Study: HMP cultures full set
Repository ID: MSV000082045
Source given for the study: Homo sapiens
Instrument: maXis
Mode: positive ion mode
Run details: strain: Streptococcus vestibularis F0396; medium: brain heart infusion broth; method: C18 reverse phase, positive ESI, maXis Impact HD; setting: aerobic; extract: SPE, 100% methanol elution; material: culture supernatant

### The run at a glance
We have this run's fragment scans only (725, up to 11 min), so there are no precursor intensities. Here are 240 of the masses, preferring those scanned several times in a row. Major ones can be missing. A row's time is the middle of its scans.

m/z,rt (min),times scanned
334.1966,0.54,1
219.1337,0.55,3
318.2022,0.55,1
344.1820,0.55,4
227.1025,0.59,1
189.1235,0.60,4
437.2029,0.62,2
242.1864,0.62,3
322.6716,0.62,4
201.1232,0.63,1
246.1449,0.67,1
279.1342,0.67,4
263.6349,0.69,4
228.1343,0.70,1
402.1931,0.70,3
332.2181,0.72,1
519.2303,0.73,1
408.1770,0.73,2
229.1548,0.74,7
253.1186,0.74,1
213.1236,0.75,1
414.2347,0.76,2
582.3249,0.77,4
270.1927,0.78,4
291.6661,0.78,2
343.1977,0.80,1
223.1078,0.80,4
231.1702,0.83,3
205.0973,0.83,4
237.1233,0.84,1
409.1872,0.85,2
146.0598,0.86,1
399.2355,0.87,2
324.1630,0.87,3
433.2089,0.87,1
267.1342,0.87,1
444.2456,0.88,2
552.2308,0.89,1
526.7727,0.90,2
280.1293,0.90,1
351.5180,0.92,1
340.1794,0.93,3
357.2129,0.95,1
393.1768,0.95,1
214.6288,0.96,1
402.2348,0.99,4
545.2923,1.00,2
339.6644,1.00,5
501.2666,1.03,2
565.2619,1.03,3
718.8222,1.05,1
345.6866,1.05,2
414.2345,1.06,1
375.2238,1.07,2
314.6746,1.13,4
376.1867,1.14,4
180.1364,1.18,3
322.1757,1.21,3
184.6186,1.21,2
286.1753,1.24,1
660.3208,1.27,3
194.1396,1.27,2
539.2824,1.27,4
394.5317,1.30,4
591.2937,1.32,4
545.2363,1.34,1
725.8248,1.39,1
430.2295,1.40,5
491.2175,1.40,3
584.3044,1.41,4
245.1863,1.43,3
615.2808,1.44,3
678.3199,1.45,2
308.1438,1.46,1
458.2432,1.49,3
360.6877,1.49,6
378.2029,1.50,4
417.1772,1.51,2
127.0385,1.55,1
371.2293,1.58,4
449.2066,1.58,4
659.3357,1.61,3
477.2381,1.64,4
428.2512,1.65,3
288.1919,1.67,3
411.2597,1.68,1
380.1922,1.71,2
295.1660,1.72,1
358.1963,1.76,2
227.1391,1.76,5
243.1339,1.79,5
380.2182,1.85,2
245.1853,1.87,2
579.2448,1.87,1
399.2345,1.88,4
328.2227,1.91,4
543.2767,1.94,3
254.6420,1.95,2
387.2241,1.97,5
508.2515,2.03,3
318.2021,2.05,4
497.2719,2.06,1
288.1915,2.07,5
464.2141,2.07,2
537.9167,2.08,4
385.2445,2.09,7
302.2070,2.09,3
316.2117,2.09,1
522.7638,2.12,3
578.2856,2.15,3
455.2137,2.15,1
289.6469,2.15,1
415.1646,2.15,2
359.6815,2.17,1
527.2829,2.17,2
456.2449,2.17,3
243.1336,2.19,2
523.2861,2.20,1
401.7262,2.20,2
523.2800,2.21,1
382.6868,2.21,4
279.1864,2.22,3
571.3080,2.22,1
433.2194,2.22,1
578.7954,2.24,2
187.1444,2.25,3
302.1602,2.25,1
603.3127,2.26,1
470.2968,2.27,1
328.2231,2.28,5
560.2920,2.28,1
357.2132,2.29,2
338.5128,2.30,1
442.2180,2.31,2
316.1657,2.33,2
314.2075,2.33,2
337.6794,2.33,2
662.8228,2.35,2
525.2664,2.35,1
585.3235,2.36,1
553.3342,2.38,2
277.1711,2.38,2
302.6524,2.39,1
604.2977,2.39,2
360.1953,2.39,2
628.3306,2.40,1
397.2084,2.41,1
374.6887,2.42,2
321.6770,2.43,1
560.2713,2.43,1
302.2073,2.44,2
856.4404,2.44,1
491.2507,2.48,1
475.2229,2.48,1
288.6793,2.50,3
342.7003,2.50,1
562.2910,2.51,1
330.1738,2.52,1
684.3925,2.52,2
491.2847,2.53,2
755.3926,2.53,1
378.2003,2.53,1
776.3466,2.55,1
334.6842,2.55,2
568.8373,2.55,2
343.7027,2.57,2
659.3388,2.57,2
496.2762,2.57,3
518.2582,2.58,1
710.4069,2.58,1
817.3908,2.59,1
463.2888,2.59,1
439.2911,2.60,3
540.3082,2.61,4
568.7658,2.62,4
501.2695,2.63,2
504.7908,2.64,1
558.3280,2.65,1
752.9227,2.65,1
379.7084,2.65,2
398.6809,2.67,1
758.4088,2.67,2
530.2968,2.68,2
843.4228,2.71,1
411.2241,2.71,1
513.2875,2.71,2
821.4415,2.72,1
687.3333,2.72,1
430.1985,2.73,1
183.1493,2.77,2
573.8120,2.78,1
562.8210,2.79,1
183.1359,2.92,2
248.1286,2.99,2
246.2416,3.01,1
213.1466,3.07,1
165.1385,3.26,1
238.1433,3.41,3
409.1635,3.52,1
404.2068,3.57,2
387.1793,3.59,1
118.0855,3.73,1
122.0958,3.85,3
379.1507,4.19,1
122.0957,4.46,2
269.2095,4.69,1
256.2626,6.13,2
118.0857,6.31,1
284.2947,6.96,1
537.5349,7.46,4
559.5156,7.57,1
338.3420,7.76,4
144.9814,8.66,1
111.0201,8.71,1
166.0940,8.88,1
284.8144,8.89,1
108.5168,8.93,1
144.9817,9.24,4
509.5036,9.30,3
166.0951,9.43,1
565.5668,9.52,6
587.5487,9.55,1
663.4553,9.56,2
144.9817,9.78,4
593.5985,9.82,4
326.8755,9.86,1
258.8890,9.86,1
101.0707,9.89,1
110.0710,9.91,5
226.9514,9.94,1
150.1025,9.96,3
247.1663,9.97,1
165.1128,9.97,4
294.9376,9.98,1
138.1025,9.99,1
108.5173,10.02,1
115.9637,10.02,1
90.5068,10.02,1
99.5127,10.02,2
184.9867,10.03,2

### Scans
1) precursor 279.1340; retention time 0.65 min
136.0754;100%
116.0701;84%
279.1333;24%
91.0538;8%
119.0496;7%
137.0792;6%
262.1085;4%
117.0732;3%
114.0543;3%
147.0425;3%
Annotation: Fragments: 262.1085 C14H16NO4+, 136.0754 C8H10NO+, 119.0496 C8H7O+, 116.0701 C5H10NO2+, 114.0543 C5H8NO2+, 91.0538 C7H7+. Putatively tyrosyl-proline (C14H18N2O4, [M+H]+): NC(Cc1ccc(O)cc1)C(=O)N1CCCC1C(=O)O

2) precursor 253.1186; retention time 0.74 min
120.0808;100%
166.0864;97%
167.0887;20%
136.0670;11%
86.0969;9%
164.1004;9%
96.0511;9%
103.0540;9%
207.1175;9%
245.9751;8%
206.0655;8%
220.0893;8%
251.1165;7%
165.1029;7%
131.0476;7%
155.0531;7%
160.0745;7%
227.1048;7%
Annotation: Peaks explained: 166.0864 C9H12NO2+, 120.0808 C8H10N+. [M+H]+ of C12H16N2O4; a weak lead is Ser-phe, NC(CO)C(=O)NC(Cc1ccccc1)C(=O)O or something close to it. Likely class: Carboxylic acids and derivatives.
Candidates for C12H16N2O4 [M+H]+, with the chance of each: 0.31 Ser-phe, NC(CO)C(=O)NC(Cc1ccccc1)C(=O)O | 0.69 other

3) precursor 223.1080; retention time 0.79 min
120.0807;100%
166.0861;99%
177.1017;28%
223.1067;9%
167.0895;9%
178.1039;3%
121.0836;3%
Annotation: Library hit: Glycyl-L-phenylalanine; C11H14N2O3; [M+H]+; NCC(=O)NC(Cc1ccccc1)C(=O)O. No standard was run, so an isomer is possible. Class: Organic acids and derivatives / Carboxylic acids and derivatives.

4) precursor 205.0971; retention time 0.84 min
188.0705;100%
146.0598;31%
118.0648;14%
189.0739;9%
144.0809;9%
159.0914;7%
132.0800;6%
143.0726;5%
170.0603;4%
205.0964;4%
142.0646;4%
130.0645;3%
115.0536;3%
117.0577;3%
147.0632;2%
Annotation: [M+H]+, C11H12N2O2, NC(Cc1c[nH]c2ccccc12)C(=O)O, Tryptophan [level 2] The isomer O=C(O)CNCc1c[nH]c2ccccc12 fits about as well.

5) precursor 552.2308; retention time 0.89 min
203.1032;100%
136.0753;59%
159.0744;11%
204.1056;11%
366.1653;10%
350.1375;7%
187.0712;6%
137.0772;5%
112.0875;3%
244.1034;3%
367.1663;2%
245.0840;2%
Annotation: Assigned ions: 366.1653 C17H24N3O6+, 350.1375 C21H20NO4+, 203.1032 C8H15N2O4+, 187.0712 C7H11N2O4+, 136.0753 C8H10NO+. [M+H]+ of C24H33N5O10; a weak lead is CC(NC(=O)C(N)CC(=O)O)C(=O)NC(Cc1ccc(O)cc1)C(=O)N1CCCC1C(=O)NC(CO)C(=O)O or something close to it. Likely class: Polypeptides.

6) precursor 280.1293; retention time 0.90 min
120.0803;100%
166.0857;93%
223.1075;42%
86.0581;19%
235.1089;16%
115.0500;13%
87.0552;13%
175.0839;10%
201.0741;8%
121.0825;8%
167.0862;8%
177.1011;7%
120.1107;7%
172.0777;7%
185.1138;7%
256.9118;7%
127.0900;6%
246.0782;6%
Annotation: Assigned ions: 223.1075 C11H15N2O3+, 177.1011 C10H13N2O+, 166.0857 C9H12NO2+, 120.0803 C8H10N+, 115.0500 C4H7N2O2+, 87.0552 C3H7N2O+. [M+H]+ of C13H17N3O4; a weak lead is Gly-Gly-Phe, NCC(=O)NCC(=O)NC(Cc1ccccc1)C(=O)O or something close to it. Likely class: Carboxylic acids and derivatives.

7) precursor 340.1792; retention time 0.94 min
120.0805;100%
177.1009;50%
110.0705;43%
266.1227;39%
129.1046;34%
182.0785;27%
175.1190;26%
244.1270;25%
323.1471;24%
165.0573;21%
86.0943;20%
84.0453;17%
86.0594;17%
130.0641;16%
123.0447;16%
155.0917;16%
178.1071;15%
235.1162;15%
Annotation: [M+H]+ of C18H21N5O2; probably Alogliptin, Cn1c(=O)cc(N2CCCC(N)C2)n(Cc2ccccc2C#N)c1=O or a near isomer. A better scan would help confirm this.
Candidates for C18H21N5O2 [M+H]+, with the chance of each: 0.42 Alogliptin, Cn1c(=O)cc(N2CCCC(N)C2)n(Cc2ccccc2C#N)c1=O | 0.58 other

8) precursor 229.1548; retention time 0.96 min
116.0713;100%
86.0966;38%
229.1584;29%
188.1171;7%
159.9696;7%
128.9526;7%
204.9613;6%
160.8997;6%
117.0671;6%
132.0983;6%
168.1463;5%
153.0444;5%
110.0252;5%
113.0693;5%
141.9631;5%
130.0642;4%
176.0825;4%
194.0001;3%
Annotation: Assigned product ions: 130.0642 C9H8N+, 116.0713 C5H10NO2+, 86.0966 C5H12N+. C11H21N2O3+; most likely C11H20N2O3 as [M+H]+. No structure assigned.
Candidates for C11H20N2O3 [M+H]+, with the chance of each: 0.09 H-Ile-Pro-OH, CCC(C)C(N)C(=O)N1CCCC1C(=O)O | 0.05 Leucylproline, CC(C)CC(N)C(=O)N1CCCC1C(=O)O | 0.86 other

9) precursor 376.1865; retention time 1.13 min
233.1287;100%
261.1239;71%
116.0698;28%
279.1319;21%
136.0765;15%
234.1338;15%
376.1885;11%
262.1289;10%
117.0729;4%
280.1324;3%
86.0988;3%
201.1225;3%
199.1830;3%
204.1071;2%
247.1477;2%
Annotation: Assigned ions: 279.1319 C14H19N2O4+, 261.1239 C14H17N2O3+, 233.1287 C13H17N2O2+, 136.0765 C8H10NO+, 116.0698 C5H10NO2+. [M+H]+ of C19H25N3O5; probably Pro-Tyr-Pro, O=C(NC(Cc1ccc(O)cc1)C(=O)N1CCCC1C(=O)O)C1CCCN1 or a near isomer.

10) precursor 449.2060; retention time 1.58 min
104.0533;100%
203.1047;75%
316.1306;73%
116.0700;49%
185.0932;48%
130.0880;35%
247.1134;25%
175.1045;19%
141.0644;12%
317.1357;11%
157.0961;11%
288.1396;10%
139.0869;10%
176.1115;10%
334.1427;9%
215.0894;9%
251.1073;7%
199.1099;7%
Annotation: Assigned ions: 247.1134 C15H19OS+, 116.0700 C5H10NO2+, 104.0533 C4H10NS+. [M+H]+ of C18H32N4O7S; probably CSCCC(NC(=O)C(NC(=O)C(N)C(C)O)C(C)O)C(=O)N1CCCC1C(=O)O or a near isomer. Likely class: Carboxylic acids and derivatives.

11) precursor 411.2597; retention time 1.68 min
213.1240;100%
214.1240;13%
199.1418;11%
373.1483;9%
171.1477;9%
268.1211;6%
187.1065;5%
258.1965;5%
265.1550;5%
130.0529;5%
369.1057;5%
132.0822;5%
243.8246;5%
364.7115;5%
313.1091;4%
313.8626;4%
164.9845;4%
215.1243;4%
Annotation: [M+H]+ of C20H34N4O5; a weak lead is CC(C)C(N)C(=O)NC(C(=O)N1CCCC1C(=O)N1CCCC1C(=O)O)C(C)C or something close to it. Likely class: Polypeptides. A better scan would help confirm this.

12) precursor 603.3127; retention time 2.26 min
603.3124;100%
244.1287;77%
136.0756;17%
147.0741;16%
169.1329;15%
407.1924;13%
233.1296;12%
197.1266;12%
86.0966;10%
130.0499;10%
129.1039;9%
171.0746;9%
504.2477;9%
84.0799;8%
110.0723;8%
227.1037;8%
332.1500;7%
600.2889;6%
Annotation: Fragments: 244.1287 C10H18N3O4+, 169.1329 C9H17N2O+, 136.0756 C8H10NO+. [M+H]+ of C29H42N6O8; probably CC(C)C(N)C(=O)N1CCCC1C(=O)NC(Cc1ccc(O)cc1)C(=O)N1CCCC1C(=O)NC(CCC(N)=O)C(=O)O or a near isomer. Likely class: Polypeptides.

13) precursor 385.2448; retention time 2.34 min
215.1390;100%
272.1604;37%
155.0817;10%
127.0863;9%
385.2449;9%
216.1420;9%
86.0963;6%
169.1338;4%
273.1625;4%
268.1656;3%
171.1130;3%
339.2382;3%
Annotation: Assigned product ions: 272.1604 C12H22N3O4+, 215.1390 C10H19N2O3+, 155.0817 C7H11N2O2+, 127.0863 C6H11N2O+, 86.0963 C5H12N+. C18H33N4O5+; most likely C18H32N4O5 as [M+H]+. No structure assigned. Likely class: Polypeptides.
Candidates for C18H32N4O5 [M+H]+, with the chance of each: 0.11 CCC(C)C(N)C(=O)NCC(=O)N1CCCC1C(=O)NC(C(=O)O)C(C)C (in silico) | 0.11 CC(C)CC(N)C(=O)NCC(=O)N1CCCC1C(=O)NC(C(=O)O)C(C)C (in silico) | 0.78 other

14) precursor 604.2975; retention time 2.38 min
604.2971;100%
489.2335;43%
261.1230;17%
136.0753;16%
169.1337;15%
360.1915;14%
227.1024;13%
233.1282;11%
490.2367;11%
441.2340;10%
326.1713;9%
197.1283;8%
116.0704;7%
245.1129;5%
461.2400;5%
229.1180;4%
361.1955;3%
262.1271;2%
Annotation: Peaks explained: 489.2335 C24H33N4O7+, 360.1915 C19H26N3O4+, 261.1230 C14H17N2O3+, 227.1024 C10H15N2O4+, 169.1337 C9H17N2O+, 136.0753 C8H10NO+. [M+H]+ of C29H41N5O9; probably beta-casochemotide-1, CC(C)C(NC(=O)C1CCCN1C(=O)C(N)Cc1ccc(O)cc1)C(=O)NC(CCC(=O)O)C(=O)N1CCCC1C(=O)O or a near isomer.

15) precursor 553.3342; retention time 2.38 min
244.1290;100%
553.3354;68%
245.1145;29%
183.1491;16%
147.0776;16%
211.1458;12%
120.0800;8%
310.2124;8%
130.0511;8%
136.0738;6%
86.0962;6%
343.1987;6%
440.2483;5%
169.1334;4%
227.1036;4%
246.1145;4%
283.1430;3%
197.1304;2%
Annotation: Assigned product ions: 310.2124 C16H28N3O3+, 245.1145 C11H13N6O+, 244.1290 C10H18N3O4+, 183.1491 C10H19N2O+, 120.0800 C8H10N+, 86.0962 C5H12N+. [M+H]+ of C26H44N6O7; a weak lead is CC(C)CC(N)C(=O)N1CCCC1C(=O)NC(C(=O)N1CCCC1C(=O)NC(CCC(N)=O)C(=O)O)C(C)C or something close to it.

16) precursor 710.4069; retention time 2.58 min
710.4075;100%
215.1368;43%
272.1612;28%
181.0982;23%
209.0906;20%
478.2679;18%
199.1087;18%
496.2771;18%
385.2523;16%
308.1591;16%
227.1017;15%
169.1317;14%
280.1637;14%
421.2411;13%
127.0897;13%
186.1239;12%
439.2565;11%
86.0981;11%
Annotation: Fragments: 496.2771 C23H38N5O7+, 478.2679 C23H36N5O6+, 209.0906 C10H13N2O3+. [M+H]+ of C33H55N7O10; a weak lead is CC(C)CC(NC(=O)C(NC(=O)C1CCCN1C(=O)C(N)CCC(=O)O)C(C)C)C(=O)NCC(=O)N1CCCC1C(=O)NC(C(=O)O)C(C)C or something close to it.

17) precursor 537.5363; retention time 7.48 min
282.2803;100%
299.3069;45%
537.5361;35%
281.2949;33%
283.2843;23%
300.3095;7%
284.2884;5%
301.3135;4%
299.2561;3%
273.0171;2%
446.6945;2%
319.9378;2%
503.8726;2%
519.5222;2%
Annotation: Fragments: 299.3069 C18H39N2O+, 282.2803 C18H36NO+, 281.2949 C18H37N2+. [M+H]+ of C34H68N2O2; a weak lead is N-[2-(hexadecanoylamino)ethyl]hexadecanamide, CCCCCCCCCCCCCCCC(=O)NCCNC(=O)CCCCCCCCCCCCCCC or something close to it. Likely class: Fatty Acyls.

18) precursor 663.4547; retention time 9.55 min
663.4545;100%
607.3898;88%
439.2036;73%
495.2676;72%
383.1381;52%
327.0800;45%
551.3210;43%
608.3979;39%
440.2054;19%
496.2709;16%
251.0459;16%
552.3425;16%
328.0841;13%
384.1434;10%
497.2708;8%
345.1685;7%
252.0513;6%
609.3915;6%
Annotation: The precursor loses C4H8 (butene) to 607.3898. Level 3: C42H63O4P | [M+H]+ | Tris(2,4-di-tert-butylphenyl)phosphate or isomer | CC(C)(C)c1ccc(OP(=O)(Oc2ccc(C(C)(C)C)cc2C(C)(C)C)Oc2ccc(C(C)(C)C)cc2C(C)(C)C)c(C(C)(C)C)c1

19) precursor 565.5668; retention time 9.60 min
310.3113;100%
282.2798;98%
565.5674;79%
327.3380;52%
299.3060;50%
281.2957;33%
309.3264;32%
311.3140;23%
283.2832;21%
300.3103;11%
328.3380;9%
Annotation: Fragment formulas: 327.3380 C20H43N2O+, 310.3113 C20H40NO+, 299.3060 C18H39N2O+, 282.2798 C18H36NO+. [M+H]+ of C36H72N2O2; probably N-[2-(hexadecanoylamino)ethyl]octadecanamide, CCCCCCCCCCCCCCCCCC(=O)NCCNC(=O)CCCCCCCCCCCCCCC or a near isomer. Likely class: Fatty Acyls.

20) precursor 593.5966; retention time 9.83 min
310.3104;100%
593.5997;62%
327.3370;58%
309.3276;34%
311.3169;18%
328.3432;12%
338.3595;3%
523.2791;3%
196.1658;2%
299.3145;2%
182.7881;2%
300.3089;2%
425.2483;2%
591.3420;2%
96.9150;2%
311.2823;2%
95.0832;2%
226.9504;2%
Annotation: Assigned product ions: 327.3370 C20H43N2O+, 310.3104 C20H40NO+. [M+H]+ of C38H76N2O2; probably CCCCCCCCCCCCCCCCCC(=O)NCCNC(=O)CCCCCCCCCCCCCCCCC or a near isomer. Likely class: Fatty Acyls.

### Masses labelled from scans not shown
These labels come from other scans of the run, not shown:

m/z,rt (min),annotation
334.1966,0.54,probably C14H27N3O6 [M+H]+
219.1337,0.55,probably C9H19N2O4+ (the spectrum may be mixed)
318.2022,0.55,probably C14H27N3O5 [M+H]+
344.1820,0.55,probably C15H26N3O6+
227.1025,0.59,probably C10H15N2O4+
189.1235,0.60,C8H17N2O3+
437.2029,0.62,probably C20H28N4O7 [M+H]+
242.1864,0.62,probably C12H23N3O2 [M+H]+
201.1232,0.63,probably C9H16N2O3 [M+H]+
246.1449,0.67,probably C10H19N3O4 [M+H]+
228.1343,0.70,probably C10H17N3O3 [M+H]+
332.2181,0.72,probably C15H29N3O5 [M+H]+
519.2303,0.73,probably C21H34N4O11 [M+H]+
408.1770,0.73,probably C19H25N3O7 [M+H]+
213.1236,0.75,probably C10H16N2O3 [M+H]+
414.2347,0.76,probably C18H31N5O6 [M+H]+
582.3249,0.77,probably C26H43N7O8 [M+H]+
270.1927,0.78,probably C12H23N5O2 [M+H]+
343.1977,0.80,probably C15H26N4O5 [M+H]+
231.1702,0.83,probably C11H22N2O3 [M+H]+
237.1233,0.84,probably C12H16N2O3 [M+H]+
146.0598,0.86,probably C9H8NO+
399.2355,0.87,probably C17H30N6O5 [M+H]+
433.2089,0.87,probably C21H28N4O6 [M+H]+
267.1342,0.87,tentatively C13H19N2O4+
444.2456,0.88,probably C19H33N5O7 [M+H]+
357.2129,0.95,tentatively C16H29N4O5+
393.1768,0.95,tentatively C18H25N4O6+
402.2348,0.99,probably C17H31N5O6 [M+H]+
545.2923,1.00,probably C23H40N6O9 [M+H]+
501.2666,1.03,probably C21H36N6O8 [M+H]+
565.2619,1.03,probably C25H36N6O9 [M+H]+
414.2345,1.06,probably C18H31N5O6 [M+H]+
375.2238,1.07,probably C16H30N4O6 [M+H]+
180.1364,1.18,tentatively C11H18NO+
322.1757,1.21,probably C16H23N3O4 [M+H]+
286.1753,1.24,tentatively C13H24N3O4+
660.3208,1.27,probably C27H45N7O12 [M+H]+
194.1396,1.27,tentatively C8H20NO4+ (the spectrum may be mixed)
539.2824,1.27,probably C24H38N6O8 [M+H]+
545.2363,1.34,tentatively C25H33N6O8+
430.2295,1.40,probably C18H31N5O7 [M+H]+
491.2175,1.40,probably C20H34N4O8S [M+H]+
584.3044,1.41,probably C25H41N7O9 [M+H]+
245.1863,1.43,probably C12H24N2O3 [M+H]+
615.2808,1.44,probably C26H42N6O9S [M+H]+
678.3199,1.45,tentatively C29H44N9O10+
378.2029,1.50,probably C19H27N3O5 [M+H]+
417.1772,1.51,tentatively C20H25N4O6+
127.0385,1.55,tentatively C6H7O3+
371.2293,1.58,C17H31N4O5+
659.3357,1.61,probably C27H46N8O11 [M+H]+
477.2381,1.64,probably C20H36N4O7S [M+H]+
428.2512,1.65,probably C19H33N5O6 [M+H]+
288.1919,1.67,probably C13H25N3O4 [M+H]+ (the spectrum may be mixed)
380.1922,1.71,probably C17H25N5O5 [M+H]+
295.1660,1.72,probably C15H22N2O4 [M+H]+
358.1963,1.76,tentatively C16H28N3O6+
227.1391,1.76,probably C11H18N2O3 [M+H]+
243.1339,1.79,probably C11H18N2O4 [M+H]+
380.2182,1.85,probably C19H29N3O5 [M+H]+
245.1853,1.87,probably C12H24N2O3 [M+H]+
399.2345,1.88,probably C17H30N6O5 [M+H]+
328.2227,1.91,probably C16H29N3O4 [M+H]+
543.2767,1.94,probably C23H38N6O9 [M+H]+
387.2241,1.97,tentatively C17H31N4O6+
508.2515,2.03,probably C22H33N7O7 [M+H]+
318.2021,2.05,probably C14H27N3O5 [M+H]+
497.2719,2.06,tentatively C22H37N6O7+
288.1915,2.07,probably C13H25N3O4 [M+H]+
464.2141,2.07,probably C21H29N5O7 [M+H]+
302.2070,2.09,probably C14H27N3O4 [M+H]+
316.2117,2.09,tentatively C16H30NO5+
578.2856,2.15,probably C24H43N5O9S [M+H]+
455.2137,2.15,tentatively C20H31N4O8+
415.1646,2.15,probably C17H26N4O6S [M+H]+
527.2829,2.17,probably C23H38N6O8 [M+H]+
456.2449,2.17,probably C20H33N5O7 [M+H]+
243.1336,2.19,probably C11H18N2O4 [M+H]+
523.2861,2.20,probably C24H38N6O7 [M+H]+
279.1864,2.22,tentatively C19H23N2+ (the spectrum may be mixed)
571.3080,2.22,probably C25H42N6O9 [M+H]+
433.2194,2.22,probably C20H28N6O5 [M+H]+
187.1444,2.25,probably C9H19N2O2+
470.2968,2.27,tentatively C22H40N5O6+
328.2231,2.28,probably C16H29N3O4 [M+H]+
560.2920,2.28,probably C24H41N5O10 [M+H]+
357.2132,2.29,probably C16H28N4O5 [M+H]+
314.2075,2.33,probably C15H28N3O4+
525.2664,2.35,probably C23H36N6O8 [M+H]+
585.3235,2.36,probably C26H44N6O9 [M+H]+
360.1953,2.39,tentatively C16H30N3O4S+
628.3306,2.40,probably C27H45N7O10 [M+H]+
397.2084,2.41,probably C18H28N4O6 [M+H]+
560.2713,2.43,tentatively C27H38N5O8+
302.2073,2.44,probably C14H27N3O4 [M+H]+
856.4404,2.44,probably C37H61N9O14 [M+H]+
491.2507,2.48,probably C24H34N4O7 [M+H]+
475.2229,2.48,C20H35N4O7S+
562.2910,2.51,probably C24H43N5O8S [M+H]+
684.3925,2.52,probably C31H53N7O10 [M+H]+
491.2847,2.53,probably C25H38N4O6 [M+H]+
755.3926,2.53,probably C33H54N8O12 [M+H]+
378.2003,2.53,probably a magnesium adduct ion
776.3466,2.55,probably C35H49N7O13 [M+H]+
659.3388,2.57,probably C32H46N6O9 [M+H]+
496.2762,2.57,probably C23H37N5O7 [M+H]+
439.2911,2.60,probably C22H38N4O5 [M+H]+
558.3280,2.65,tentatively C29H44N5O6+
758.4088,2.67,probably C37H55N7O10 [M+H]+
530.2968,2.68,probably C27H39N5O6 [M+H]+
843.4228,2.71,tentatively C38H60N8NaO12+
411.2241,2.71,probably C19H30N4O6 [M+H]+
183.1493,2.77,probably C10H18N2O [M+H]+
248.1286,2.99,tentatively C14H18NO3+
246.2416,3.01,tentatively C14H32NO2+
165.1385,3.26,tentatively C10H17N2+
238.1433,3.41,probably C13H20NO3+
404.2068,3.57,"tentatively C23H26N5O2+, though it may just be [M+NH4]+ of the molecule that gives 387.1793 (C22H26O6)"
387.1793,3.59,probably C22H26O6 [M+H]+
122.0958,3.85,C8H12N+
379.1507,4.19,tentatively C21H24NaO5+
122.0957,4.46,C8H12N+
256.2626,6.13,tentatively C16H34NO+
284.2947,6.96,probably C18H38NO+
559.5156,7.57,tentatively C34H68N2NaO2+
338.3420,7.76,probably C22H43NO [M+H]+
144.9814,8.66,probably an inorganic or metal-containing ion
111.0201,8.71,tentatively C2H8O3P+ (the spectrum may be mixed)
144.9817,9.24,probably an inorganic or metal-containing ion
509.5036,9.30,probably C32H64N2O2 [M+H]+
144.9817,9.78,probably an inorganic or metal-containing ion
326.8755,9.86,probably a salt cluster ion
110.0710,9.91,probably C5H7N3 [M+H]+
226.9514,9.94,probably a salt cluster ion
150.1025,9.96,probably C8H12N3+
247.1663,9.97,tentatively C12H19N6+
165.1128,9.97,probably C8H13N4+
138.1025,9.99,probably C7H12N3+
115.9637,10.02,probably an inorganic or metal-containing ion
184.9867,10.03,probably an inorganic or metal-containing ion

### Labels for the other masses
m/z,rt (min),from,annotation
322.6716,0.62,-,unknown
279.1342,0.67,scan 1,"putatively tyrosyl-proline, C14H18N2O4 [M+H]+"
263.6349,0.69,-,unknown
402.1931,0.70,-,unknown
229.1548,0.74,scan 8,probably C11H20N2O3 [M+H]+
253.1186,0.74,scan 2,"tentatively Ser-phe or an isomer, C12H16N2O4 [M+H]+"
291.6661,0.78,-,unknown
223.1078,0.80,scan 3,"putatively Glycyl-L-phenylalanine, C11H14N2O3 [M+H]+"
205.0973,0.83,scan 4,"putatively Tryptophan or an isomer, C11H12N2O2 [M+H]+"
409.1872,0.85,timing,probably [2M+H]+ of the molecule that gives 205.0973 (putatively Tryptophan or an isomer)
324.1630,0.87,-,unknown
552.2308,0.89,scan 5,"tentatively CC(NC(=O)C(N)CC(=O)O)C(=O)NC(Cc1ccc(O)cc1)C(=O)N1CCCC1C(=O)NC(CO)C(=O)O or an isomer, C24H33N5O10 [M+H]+"
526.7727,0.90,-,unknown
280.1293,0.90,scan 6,"tentatively Gly-Gly-Phe or an isomer, C13H17N3O4 [M+H]+"
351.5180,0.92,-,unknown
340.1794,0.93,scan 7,"likely Alogliptin or an isomer, C18H21N5O2 [M+H]+"
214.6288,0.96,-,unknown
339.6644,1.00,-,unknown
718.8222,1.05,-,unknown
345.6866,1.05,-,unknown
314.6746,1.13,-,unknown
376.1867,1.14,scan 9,"likely Pro-Tyr-Pro or an isomer, C19H25N3O5 [M+H]+"
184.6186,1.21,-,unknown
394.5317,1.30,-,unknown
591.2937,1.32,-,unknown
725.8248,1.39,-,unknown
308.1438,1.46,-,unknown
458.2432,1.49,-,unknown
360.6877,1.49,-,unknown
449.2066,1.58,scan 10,"likely CSCCC(NC(=O)C(NC(=O)C(N)C(C)O)C(C)O)C(=O)N1CCCC1C(=O)O or an isomer, C18H32N4O7S [M+H]+"
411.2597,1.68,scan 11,"tentatively CC(C)C(N)C(=O)NC(C(=O)N1CCCC1C(=O)N1CCCC1C(=O)O)C(C)C or an isomer, C20H34N4O5 [M+H]+"
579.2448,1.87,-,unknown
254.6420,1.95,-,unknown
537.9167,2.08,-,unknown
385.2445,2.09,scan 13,probably C18H32N4O5 [M+H]+
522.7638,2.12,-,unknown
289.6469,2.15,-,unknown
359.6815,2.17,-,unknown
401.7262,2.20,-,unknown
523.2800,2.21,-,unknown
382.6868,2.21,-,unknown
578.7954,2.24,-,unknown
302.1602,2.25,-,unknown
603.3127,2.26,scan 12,"likely CC(C)C(N)C(=O)N1CCCC1C(=O)NC(Cc1ccc(O)cc1)C(=O)N1CCCC1C(=O)NC(CCC(N)=O)C(=O)O or an isomer, C29H42N6O8 [M+H]+"
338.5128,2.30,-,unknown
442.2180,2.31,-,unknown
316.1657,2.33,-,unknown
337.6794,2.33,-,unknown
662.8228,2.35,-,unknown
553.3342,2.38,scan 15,"tentatively CC(C)CC(N)C(=O)N1CCCC1C(=O)NC(C(=O)N1CCCC1C(=O)NC(CCC(N)=O)C(=O)O)C(C)C or an isomer, C26H44N6O7 [M+H]+"
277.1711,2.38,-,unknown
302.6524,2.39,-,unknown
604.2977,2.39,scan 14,"likely beta-casochemotide-1 or an isomer, C29H41N5O9 [M+H]+"
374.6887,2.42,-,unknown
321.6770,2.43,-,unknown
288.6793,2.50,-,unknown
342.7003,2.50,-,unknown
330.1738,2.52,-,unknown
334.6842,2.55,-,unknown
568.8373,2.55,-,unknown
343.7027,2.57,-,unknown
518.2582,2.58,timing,probably [M+Na]+ of the molecule that gives 496.2762 (C23H37N5O7)
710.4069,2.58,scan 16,"tentatively CC(C)CC(NC(=O)C(NC(=O)C1CCCN1C(=O)C(N)CCC(=O)O)C(C)C)C(=O)NCC(=O)N1CCCC1C(=O)NC(C(=O)O)C(C)C or an isomer, C33H55N7O10 [M+H]+"
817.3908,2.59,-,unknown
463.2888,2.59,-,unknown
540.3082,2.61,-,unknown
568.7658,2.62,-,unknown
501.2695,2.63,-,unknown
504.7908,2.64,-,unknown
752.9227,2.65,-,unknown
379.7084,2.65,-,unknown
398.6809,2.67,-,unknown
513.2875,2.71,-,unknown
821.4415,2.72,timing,probably [2M+H]+ of the molecule that gives 411.2241 (C19H30N4O6)
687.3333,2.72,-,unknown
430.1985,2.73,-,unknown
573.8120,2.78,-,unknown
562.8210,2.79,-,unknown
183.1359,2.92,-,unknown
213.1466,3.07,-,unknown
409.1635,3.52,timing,probably [M+Na]+ of the molecule that gives 387.1793 (C22H26O6)
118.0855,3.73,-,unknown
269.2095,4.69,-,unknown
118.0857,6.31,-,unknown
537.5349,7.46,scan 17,"tentatively N-[2-(hexadecanoylamino)ethyl]hexadecanamide or an isomer, C34H68N2O2 [M+H]+, usually a lab contaminant"
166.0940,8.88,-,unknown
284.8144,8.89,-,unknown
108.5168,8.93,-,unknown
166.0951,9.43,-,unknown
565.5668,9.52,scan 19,"likely N-[2-(hexadecanoylamino)ethyl]octadecanamide or an isomer, C36H72N2O2 [M+H]+, usually a lab contaminant"
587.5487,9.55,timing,"probably [M+Na]+ of the molecule that gives 565.5668 (likely N-[2-(hexadecanoylamino)ethyl]octadecanamide or an isomer), usually a lab contaminant"
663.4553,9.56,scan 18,"tentatively Tris(2,4-di-tert-butylphenyl)phosphate or an isomer, C42H63O4P [M+H]+, usually a lab contaminant"
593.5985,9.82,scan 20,"likely CCCCCCCCCCCCCCCCCC(=O)NCCNC(=O)CCCCCCCCCCCCCCCCC or an isomer, C38H76N2O2 [M+H]+, usually a lab contaminant"
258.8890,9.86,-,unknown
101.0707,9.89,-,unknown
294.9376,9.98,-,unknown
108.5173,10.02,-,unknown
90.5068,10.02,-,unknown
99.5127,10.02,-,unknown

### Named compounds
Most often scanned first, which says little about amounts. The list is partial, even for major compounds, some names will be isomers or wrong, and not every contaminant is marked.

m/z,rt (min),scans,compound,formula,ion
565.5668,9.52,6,"likely N-[2-(hexadecanoylamino)ethyl]octadecanamide or an isomer, usually a lab contaminant",C36H72N2O2,[M+H]+
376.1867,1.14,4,likely Pro-Tyr-Pro or an isomer,C19H25N3O5,[M+H]+
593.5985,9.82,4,"likely CCCCCCCCCCCCCCCCCC(=O)NCCNC(=O)CCCCCCCCCCCCCCCCC or an isomer, usually a lab contaminant",C38H76N2O2,[M+H]+
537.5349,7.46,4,"tentatively N-[2-(hexadecanoylamino)ethyl]hexadecanamide or an isomer, usually a lab contaminant",C34H68N2O2,[M+H]+
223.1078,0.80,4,putatively Glycyl-L-phenylalanine,C11H14N2O3,[M+H]+
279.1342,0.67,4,putatively tyrosyl-proline,C14H18N2O4,[M+H]+
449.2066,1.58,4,likely CSCCC(NC(=O)C(NC(=O)C(N)C(C)O)C(C)O)C(=O)N1CCCC1C(=O)O or an isomer,C18H32N4O7S,[M+H]+
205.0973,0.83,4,putatively Tryptophan or an isomer,C11H12N2O2,[M+H]+
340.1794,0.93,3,likely Alogliptin or an isomer,C18H21N5O2,[M+H]+
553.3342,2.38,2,tentatively CC(C)CC(N)C(=O)N1CCCC1C(=O)NC(C(=O)N1CCCC1C(=O)NC(CCC(N)=O)C(=O)O)C(C)C or an isomer,C26H44N6O7,[M+H]+
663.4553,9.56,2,"tentatively Tris(2,4-di-tert-butylphenyl)phosphate or an isomer, usually a lab contaminant",C42H63O4P,[M+H]+
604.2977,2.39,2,likely beta-casochemotide-1 or an isomer,C29H41N5O9,[M+H]+
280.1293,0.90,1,tentatively Gly-Gly-Phe or an isomer,C13H17N3O4,[M+H]+
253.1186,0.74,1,tentatively Ser-phe or an isomer,C12H16N2O4,[M+H]+
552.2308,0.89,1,tentatively CC(NC(=O)C(N)CC(=O)O)C(=O)NC(Cc1ccc(O)cc1)C(=O)N1CCCC1C(=O)NC(CO)C(=O)O or an isomer,C24H33N5O10,[M+H]+
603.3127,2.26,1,likely CC(C)C(N)C(=O)N1CCCC1C(=O)NC(Cc1ccc(O)cc1)C(=O)N1CCCC1C(=O)NC(CCC(N)=O)C(=O)O or an isomer,C29H42N6O8,[M+H]+
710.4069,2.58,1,tentatively CC(C)CC(NC(=O)C(NC(=O)C1CCCN1C(=O)C(N)CCC(=O)O)C(C)C)C(=O)NCC(=O)N1CCCC1C(=O)NC(C(=O)O)C(C)C or an isomer,C33H55N7O10,[M+H]+
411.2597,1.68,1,tentatively CC(C)C(N)C(=O)NC(C(=O)N1CCCC1C(=O)N1CCCC1C(=O)O)C(C)C or an isomer,C20H34N4O5,[M+H]+